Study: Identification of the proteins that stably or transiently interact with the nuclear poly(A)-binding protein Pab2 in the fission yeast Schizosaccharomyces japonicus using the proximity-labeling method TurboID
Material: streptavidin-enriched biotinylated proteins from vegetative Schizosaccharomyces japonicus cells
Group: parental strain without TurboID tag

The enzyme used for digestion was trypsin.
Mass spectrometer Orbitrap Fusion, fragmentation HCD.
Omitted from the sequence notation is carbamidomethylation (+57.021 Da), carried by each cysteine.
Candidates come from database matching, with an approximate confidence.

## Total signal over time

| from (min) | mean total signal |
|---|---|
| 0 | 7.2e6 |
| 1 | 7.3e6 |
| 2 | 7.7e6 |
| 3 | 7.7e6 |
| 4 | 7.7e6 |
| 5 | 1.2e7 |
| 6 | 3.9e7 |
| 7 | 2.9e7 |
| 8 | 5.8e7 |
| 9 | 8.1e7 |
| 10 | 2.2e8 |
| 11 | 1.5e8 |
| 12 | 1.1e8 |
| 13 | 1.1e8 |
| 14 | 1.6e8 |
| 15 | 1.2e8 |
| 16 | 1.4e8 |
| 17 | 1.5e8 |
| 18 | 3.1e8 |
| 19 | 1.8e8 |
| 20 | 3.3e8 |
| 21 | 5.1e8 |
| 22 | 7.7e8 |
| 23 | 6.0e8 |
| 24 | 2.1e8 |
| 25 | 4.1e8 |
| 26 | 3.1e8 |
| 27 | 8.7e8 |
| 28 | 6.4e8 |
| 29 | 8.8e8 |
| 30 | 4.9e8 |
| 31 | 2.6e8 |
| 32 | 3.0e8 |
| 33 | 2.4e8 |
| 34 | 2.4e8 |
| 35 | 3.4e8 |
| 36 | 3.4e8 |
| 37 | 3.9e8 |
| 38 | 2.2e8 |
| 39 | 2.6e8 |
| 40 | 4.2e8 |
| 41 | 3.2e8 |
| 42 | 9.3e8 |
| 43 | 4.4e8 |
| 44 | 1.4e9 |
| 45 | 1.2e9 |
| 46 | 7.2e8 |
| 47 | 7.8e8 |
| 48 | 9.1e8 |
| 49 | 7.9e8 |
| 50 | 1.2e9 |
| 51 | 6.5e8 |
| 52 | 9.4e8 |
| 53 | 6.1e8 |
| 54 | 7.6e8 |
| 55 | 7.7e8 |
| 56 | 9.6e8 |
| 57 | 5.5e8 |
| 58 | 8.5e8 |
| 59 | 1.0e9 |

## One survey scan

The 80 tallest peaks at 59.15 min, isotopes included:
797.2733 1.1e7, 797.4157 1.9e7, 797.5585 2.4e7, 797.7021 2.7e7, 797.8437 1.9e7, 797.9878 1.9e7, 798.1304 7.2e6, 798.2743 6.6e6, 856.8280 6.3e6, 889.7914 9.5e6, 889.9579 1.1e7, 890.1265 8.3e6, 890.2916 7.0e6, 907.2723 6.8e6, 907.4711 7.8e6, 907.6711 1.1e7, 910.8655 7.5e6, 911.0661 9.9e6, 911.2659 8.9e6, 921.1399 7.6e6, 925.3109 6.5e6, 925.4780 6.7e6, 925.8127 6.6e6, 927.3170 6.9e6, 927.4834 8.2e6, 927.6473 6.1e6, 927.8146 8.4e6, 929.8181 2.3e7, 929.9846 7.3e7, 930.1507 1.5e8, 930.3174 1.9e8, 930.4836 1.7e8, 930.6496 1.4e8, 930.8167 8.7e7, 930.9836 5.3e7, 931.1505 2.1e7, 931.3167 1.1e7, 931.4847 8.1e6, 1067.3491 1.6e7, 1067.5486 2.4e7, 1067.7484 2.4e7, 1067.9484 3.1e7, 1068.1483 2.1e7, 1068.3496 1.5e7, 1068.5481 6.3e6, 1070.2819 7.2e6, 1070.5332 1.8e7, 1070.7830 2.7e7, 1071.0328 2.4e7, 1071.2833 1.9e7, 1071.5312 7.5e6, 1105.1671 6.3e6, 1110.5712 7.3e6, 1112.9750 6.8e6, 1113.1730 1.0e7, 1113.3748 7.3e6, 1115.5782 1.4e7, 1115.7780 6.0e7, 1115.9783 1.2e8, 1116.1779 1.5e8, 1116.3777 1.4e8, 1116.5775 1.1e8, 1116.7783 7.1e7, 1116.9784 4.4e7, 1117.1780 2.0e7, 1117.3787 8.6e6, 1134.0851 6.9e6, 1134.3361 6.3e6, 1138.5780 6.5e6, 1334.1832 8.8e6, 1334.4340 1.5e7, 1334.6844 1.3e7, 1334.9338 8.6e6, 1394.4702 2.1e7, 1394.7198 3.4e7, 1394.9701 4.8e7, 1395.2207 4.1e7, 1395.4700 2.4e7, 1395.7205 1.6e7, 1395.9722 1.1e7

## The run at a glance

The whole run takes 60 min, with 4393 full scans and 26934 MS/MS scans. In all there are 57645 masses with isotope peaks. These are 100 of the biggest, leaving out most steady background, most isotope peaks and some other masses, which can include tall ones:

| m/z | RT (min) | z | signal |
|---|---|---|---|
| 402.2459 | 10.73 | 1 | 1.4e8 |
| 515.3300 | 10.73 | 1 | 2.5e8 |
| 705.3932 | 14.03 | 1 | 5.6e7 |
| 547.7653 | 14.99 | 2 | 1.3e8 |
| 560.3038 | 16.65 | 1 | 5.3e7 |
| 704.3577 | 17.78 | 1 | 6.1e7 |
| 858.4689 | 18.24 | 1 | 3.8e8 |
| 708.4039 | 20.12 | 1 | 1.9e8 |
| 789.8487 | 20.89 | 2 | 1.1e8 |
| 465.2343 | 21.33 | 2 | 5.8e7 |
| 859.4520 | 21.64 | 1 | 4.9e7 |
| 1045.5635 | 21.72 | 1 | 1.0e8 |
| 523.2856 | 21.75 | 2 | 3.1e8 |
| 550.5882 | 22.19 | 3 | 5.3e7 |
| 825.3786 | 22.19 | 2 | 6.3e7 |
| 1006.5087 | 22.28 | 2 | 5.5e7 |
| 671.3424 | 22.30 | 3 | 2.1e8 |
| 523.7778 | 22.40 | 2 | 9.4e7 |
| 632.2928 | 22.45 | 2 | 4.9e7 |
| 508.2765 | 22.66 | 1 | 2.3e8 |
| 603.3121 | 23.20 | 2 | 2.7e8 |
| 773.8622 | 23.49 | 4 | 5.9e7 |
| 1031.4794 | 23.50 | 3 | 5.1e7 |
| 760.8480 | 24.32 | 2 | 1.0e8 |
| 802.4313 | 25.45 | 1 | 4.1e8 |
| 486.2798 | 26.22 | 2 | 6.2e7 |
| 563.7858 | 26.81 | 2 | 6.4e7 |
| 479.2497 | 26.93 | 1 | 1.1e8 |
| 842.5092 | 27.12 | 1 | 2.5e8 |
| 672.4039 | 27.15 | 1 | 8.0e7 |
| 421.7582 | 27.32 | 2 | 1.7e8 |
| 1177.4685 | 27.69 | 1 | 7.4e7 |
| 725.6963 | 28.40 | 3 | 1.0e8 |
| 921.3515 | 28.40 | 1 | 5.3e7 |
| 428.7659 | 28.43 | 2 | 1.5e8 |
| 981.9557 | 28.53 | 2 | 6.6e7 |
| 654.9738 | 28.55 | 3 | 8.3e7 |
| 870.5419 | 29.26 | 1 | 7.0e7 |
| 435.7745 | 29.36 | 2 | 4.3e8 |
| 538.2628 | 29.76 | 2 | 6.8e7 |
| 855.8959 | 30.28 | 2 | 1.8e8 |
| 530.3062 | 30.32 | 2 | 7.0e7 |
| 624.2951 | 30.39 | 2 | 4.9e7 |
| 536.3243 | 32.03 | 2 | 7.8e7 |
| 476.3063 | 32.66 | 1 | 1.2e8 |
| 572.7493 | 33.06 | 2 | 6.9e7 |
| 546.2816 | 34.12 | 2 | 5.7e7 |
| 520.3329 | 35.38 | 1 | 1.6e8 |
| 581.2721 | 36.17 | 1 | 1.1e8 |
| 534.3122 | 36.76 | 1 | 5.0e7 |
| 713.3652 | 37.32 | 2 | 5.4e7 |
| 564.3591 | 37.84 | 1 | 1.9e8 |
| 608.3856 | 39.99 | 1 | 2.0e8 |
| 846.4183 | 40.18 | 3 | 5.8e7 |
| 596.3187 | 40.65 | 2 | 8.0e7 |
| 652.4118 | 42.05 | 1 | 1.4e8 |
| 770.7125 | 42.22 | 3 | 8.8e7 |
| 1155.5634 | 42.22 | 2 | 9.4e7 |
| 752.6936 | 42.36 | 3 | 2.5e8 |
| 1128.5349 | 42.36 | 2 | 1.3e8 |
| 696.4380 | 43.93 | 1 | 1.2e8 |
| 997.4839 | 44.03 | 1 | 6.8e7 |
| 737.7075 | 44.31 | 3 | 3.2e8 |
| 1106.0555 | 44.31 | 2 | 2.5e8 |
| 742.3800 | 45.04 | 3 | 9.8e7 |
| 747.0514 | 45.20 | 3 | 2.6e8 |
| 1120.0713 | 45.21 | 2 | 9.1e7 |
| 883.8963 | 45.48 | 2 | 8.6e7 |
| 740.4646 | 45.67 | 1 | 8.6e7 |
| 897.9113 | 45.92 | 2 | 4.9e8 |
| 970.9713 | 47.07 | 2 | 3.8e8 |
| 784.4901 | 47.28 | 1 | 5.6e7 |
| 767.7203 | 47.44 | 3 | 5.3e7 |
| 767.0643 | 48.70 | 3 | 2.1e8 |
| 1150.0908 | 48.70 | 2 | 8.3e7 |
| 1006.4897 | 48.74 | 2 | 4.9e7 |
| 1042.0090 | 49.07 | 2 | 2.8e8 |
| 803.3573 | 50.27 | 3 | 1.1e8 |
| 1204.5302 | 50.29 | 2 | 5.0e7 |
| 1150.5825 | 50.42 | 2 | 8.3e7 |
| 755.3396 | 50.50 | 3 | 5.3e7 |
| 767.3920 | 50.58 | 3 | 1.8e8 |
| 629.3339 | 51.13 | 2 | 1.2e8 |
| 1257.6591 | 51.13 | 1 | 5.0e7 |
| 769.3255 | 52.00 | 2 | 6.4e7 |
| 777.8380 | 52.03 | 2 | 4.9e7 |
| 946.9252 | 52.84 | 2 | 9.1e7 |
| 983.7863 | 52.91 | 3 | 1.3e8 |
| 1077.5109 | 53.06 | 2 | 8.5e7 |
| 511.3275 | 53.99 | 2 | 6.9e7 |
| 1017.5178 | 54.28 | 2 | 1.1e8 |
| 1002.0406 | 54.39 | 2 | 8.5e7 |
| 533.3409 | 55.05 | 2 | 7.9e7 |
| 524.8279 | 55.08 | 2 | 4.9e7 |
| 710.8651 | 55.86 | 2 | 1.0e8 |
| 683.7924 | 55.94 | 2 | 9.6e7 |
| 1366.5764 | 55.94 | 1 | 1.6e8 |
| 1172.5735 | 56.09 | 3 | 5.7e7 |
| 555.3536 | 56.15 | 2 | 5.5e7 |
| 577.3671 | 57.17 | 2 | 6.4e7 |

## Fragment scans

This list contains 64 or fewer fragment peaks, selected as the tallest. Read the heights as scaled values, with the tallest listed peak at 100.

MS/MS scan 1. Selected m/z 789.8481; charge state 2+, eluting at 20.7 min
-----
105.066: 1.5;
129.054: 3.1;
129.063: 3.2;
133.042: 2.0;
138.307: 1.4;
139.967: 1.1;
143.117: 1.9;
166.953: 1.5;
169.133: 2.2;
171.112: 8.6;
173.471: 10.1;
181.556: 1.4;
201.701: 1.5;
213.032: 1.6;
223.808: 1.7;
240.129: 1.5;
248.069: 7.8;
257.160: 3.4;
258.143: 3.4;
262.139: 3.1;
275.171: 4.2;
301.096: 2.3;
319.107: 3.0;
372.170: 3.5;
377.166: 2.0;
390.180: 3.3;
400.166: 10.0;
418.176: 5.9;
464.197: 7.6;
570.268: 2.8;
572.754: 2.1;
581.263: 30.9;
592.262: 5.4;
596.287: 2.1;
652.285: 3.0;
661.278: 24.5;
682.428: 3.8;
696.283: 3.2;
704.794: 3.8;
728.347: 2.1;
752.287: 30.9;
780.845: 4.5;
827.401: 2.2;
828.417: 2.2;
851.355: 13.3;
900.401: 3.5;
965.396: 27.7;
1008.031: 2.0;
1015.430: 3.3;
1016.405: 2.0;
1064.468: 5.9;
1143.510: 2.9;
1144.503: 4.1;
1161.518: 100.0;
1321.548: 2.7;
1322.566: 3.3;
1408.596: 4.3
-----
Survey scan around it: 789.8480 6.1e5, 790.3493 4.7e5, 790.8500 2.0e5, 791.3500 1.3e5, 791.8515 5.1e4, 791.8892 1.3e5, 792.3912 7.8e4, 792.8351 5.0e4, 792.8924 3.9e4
Call: VASCPVNVCQSDDK
Confidence: 0.99
From: Reticulon-like protein (rtn1, B6JZ25)
Peak identities:
  133.04 imm. C(cam)
  143.12 a2
  171.11 b2
  248.07 SC internal
  258.14 b3
  262.14 y2
  301.10 ASC-H2O internal
  319.11 ASC internal
  377.17 y3
  390.18 a4
  400.17 b4-H2O
  418.18 b4
  464.20 y4
  570.27 PVNVC internal
  572.75 y10-NH3^2
  581.26 y10^2
  592.26 y5
  596.29 b6-H2O
  661.28 y11^2
  696.28 y12-NH3^2
  704.79 y12^2
  752.29 y6
  780.85 precursor-H2O^2
  827.40 b8
  851.36 y7
  965.40 y8
  1064.47 y9
  1143.51 y10-H2O
  1161.52 y10
  1321.55 y11

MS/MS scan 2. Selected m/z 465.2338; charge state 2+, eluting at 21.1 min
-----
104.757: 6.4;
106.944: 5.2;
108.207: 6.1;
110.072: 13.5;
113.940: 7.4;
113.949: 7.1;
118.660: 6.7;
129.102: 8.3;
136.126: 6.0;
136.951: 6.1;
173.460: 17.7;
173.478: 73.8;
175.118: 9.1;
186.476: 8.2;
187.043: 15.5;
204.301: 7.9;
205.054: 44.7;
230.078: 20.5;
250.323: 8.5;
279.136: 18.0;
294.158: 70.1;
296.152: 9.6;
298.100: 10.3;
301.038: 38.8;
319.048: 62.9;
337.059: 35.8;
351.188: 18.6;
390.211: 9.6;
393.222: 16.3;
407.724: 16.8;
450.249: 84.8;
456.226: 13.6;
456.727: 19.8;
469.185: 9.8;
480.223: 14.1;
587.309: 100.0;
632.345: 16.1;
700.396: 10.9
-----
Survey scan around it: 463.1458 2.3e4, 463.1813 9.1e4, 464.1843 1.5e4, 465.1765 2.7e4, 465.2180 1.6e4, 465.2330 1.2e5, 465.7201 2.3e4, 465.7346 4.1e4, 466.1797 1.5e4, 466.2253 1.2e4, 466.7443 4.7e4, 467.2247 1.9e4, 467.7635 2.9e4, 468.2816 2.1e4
Call: DGGIHGFAR
Confidence: 0.99
From: phosphoglucomutase (alpha-D-glucose-1,6-bisphosphate-dependent) (pgm1, B6K020)
Peak identities:
  110.07 imm. H
  175.12 y1
  230.08 b3
  294.16 y5^2
  393.22 y3
  407.72 y8^2
  450.25 y4
  456.23 precursor-H2O^2
  456.73 precursor-NH3^2
  480.22 b5
  587.31 y5
  700.40 y6

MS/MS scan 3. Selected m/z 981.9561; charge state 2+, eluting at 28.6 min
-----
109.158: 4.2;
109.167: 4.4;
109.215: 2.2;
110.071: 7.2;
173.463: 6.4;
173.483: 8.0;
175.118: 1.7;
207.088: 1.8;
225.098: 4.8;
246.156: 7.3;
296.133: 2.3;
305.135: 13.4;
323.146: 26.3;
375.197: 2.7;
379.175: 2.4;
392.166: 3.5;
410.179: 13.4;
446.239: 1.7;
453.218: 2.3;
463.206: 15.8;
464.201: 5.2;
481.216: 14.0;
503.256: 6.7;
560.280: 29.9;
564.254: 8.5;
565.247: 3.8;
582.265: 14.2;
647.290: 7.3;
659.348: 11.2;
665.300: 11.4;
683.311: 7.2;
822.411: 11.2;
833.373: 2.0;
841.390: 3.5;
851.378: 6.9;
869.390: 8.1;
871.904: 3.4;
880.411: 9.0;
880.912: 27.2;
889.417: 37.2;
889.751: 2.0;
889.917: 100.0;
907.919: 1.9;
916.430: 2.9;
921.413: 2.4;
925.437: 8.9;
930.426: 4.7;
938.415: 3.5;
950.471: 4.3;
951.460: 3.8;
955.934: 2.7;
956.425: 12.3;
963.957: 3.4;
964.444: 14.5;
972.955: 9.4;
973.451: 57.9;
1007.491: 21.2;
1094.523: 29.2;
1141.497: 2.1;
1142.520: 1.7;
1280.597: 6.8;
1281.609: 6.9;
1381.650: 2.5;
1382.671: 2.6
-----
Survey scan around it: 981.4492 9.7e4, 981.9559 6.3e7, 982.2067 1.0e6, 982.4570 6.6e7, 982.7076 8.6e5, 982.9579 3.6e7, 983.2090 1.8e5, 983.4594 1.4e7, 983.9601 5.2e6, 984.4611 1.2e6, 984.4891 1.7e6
Call: NAHSATTWSGQYVGGAEAR
Confidence: 0.99
From: Streptavidin (P22629, Streptomyces avidinii), a common contaminant
Peak identities:
  110.07 imm. H
  175.12 y1
  207.09 HS-H2O internal
  225.10 HS internal
  246.16 y2
  296.13 AHS internal
  305.14 b3-H2O
  323.15 b3
  375.20 y3
  392.17 b4-H2O
  410.18 b4
  446.24 y4
  453.22 a5
  463.21 b5-H2O
  481.22 b5
  503.26 y5
  560.28 y6
  564.25 b6-H2O
  582.27 b6
  659.35 y7
  665.30 b7-H2O
  683.31 b7
  822.41 y8
  841.39 a8
  851.38 b8-H2O
  869.39 b8
  880.41 y17-H2O^2
  889.42 y17^2
  916.43 y18-NH3^2
  938.42 b9-H2O
  950.47 y9
  956.43 b9
  972.96 precursor-H2O^2
  973.45 precursor-NH3^2
  1007.49 y10
  1094.52 y11
  1141.50 b11
  1280.60 y12
  1281.61 y12 isotope
  1381.65 y13

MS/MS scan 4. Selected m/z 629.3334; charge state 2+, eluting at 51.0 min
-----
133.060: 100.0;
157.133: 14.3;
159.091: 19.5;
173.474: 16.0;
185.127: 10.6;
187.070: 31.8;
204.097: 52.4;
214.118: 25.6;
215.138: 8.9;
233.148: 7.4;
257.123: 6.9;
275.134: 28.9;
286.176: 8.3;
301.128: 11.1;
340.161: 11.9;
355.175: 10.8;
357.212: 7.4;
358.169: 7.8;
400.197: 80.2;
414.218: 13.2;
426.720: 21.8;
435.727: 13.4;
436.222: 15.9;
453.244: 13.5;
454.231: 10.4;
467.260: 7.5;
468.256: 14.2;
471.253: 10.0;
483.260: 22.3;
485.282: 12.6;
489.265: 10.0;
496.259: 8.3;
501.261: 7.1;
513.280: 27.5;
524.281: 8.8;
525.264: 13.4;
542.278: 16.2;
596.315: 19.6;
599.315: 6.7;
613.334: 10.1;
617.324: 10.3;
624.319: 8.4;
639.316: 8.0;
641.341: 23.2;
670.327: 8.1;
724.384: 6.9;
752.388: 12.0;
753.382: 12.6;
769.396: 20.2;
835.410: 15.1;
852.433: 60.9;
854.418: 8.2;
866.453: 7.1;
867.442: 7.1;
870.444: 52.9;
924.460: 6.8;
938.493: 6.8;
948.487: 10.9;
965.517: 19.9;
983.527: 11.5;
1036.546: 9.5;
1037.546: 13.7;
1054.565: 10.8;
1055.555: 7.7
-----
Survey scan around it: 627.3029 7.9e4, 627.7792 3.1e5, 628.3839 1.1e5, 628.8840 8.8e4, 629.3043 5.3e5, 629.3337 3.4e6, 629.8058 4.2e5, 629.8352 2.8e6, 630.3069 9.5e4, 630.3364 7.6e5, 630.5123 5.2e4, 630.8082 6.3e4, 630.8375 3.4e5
Call: VNWIQQTIAAN
Confidence: 0.99
From: Trypsin (P00761, Sus scrofa), a common contaminant
Peak identities:
  133.06 y1
  157.13 IA-CO internal
  159.09 imm. W
  185.13 IA internal
  187.07 y2-NH3
  204.10 y2
  214.12 b2
  215.14 TI internal
  257.12 y3-H2O
  275.13 y3
  286.18 TIA internal
  301.13 NW internal
  340.16 QQT-H2O internal
  357.21 TIAA internal
  358.17 QQT internal
  400.20 b3
  471.25 y5-H2O
  485.28 a4
  489.27 y5
  513.28 b4
  599.32 y6-H2O
  617.32 y6
  641.34 b5
  769.40 b6
  852.43 b7-H2O
  870.44 b7
  965.52 b8-H2O
  983.53 b8
  1036.55 b9-H2O
  1037.55 b9-NH3
  1054.57 b9

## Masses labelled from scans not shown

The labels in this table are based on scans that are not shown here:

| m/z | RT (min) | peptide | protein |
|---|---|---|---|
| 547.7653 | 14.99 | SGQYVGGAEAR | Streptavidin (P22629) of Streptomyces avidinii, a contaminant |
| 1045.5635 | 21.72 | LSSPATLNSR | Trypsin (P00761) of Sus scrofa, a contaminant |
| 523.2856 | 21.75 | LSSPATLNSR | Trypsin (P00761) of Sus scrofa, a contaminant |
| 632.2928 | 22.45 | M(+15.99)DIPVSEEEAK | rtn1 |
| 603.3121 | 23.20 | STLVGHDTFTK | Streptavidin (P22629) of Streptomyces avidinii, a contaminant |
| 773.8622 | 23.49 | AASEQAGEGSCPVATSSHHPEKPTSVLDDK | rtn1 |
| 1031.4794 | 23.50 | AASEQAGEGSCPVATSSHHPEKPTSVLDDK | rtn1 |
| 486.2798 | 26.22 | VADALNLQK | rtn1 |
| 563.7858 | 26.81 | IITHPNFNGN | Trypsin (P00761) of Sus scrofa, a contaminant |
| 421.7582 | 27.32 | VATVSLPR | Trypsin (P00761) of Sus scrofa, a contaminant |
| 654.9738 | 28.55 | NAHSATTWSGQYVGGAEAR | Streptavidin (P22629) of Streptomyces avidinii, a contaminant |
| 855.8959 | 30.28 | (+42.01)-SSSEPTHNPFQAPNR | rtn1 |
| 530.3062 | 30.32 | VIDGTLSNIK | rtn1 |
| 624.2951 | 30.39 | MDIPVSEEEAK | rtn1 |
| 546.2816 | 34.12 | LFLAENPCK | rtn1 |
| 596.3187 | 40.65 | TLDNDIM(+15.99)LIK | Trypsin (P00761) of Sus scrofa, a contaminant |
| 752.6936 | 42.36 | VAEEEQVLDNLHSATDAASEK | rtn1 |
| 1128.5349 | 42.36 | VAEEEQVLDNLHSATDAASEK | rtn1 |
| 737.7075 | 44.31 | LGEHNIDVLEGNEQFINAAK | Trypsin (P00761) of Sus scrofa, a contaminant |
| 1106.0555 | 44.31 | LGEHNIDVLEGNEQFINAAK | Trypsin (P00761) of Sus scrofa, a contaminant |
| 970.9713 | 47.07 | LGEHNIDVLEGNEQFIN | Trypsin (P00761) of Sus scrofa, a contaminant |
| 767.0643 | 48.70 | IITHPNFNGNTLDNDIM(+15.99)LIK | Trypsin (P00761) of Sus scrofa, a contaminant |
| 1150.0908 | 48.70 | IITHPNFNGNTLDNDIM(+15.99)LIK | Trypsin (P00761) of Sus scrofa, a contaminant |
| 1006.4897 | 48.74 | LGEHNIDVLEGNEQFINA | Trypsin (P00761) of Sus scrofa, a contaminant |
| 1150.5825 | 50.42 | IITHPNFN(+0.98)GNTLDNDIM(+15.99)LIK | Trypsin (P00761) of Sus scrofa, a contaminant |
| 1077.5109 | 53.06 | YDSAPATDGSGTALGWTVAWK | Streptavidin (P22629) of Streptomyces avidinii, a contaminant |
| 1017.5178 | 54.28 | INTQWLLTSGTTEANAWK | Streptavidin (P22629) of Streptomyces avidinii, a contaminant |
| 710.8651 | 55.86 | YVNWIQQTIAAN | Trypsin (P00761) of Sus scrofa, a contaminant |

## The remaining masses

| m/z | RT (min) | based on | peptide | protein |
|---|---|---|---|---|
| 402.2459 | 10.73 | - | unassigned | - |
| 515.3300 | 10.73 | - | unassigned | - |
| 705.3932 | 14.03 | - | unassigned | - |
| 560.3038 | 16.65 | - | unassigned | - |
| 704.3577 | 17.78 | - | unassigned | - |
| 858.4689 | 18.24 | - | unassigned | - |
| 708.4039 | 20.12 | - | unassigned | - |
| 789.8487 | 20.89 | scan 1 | VASCPVNVCQSDDK | rtn1 |
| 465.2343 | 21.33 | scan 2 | DGGIHGFAR | pgm1 |
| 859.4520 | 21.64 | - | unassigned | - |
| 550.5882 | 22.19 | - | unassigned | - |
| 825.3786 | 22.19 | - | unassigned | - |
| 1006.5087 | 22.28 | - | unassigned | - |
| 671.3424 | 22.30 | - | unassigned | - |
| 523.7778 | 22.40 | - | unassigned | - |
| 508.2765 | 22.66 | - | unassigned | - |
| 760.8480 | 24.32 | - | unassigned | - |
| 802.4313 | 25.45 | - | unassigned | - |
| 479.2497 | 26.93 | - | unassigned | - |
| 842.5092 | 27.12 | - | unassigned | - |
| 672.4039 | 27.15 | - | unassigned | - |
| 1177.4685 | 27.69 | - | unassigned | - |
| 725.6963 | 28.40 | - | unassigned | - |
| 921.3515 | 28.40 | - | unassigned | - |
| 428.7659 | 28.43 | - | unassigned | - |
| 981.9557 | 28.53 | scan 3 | NAHSATTWSGQYVGGAEAR | Streptavidin (P22629) of Streptomyces avidinii, a contaminant |
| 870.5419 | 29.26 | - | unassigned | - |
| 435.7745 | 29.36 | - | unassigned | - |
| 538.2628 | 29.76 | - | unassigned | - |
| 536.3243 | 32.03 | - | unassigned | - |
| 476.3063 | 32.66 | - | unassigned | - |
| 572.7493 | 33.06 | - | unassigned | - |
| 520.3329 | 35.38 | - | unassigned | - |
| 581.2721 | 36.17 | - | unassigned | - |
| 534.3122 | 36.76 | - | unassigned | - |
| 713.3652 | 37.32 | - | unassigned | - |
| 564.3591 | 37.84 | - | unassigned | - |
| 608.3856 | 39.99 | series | probably a PEG-type polymer or detergent, one of a series with steps of C2H4O | - |
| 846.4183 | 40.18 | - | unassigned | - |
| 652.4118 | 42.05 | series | probably a PEG-type polymer or detergent, one of a series with steps of C2H4O | - |
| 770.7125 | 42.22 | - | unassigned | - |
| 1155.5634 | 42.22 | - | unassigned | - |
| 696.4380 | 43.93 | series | probably a PEG-type polymer or detergent, one of a series with steps of C2H4O | - |
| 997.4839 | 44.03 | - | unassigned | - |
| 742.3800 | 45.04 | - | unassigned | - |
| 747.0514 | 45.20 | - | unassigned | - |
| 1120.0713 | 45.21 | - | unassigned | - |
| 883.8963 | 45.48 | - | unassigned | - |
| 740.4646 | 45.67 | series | probably a PEG-type polymer or detergent, one of a series with steps of C2H4O | - |
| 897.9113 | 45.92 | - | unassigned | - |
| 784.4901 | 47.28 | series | probably a PEG-type polymer or detergent, one of a series with steps of C2H4O | - |
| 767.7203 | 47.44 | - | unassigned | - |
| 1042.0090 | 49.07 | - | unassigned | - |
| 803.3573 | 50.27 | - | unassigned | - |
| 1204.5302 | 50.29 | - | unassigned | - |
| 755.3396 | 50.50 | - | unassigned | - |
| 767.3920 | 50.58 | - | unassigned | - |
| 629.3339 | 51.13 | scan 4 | VNWIQQTIAAN | Trypsin (P00761) of Sus scrofa, a contaminant |
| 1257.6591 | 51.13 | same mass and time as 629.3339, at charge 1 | VNWIQQTIAAN | Trypsin (P00761) of Sus scrofa, a contaminant |
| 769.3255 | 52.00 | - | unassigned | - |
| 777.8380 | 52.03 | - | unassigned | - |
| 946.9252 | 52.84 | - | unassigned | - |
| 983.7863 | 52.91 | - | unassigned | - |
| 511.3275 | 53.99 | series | probably a PEG-type polymer or detergent, one of a series with steps of C2H4O | - |
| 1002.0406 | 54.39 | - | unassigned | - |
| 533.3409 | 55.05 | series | probably a PEG-type polymer or detergent, one of a series with steps of C2H4O | - |
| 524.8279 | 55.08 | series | probably a PEG-type polymer or detergent, one of a series with steps of C2H4O | - |
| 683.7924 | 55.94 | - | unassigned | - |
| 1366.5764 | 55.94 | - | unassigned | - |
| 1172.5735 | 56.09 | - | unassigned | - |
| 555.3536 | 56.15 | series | probably a PEG-type polymer or detergent, one of a series with steps of C2H4O | - |
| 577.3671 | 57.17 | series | probably a PEG-type polymer or detergent, one of a series with steps of C2H4O | - |

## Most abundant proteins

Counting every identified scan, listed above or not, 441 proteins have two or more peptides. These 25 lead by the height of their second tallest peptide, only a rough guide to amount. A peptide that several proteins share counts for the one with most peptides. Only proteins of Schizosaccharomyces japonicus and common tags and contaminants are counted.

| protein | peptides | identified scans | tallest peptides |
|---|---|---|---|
| Trypsin (P00761, Sus scrofa), a common contaminant | 57 | 175 | 3.8e8 3.2e8 3.1e8 |
| Reticulon-like protein (rtn1, B6JZ25) | 65 | 142 | 2.5e8 1.8e8 1.1e8 |
| Streptavidin (P22629, Streptomyces avidinii), a common contaminant | 39 | 192 | 2.7e8 1.3e8 1.1e8 |
| Albumin (ALB, P02769, Bos taurus), a common contaminant | 45 | 68 | 3.8e7 3.0e7 1.8e7 |
| Glyceraldehyde-3-phosphate dehydrogenase (SJAG_06622, T0S0Y2) | 40 | 64 | 2.5e7 2.4e7 1.1e7 |
| Phosphoglycerate mutase (gpm1, B6JZG9) | 20 | 38 | 2.7e7 2.1e7 1.6e7 |
| Elongation factor 1-alpha (tef101, B6K628) | 42 | 80 | 2.5e7 1.5e7 1.2e7 |
| phosphopyruvate hydratase (SJAG_02369, B6K2A1) | 30 | 45 | 1.8e7 1.3e7 1.2e7 |
| Pyruvate decarboxylase (SJAG_04842, B6K7W8) | 59 | 86 | 1.6e7 1.2e7 1.2e7 |
| Phosphoglycerate kinase (pgk1, B6K4U7) | 37 | 66 | 1.4e7 1.2e7 1.1e7 |
| Keratin, type II cytoskeletal 1 (KRT1, P04264, Homo sapiens), a common contaminant | 37 | 54 | 2.2e7 1.2e7 1.2e7 |
| Fructose-bisphosphate aldolase (SJAG_01310, B6K0B6) | 36 | 58 | 1.9e7 1.1e7 7.4e6 |
| Keratin, type I cytoskeletal 10 (KRT10, P13645, Homo sapiens), a common contaminant | 34 | 40 | 9.3e6 9.2e6 8.5e6 |
| Ribomal-ubiquitin fusion protein Ubi5 (ubi5, B6K037) | 12 | 29 | 1.0e7 8.9e6 1.6e6 |
| alcohol dehydrogenase (SJAG_01414, B6K422) | 35 | 57 | 1.4e7 8.7e6 5.3e6 |
| Triosephosphate isomerase (tpi1, B6K664) | 18 | 22 | 7.1e6 6.9e6 4.9e6 |
| Peptidyl-prolyl cis-trans isomerase (ppi1, B6JYP9) | 14 | 22 | 6.6e6 6.2e6 4.9e6 |
| Pyruvate kinase (pyk1, B6K173) | 38 | 56 | 6.8e6 5.9e6 5.5e6 |
| Thioredoxin (trx1, B6K874) | 3 | 3 | 6.4e6 5.1e6 3.3e5 |
| Acetyl-CoA/biotin carboxylase (cut6, B6K3W9) | 75 | 82 | 7.9e6 4.9e6 2.9e6 |
| RRM domain-containing protein (gar2, B6JV57) | 13 | 18 | 5.3e6 4.8e6 2.6e6 |
| Keratin, type II cytoskeletal 2 epidermal (KRT2, P35908, Homo sapiens), a common contaminant | 24 | 31 | 5.9e6 4.6e6 4.4e6 |
| 60S ribosomal protein L2 (rpl4, T0TB34) | 16 | 19 | 6.1e6 4.6e6 3.2e6 |
| 60S acidic ribosomal protein P2-alpha (rpp203, B6K1E5) | 3 | 3 | 4.4e6 4.3e6 5.6e5 |
| non-chaperonin molecular chaperone ATPase (SJAG_01874, B6JZ50) | 26 | 39 | 4.8e6 3.9e6 3.8e6 |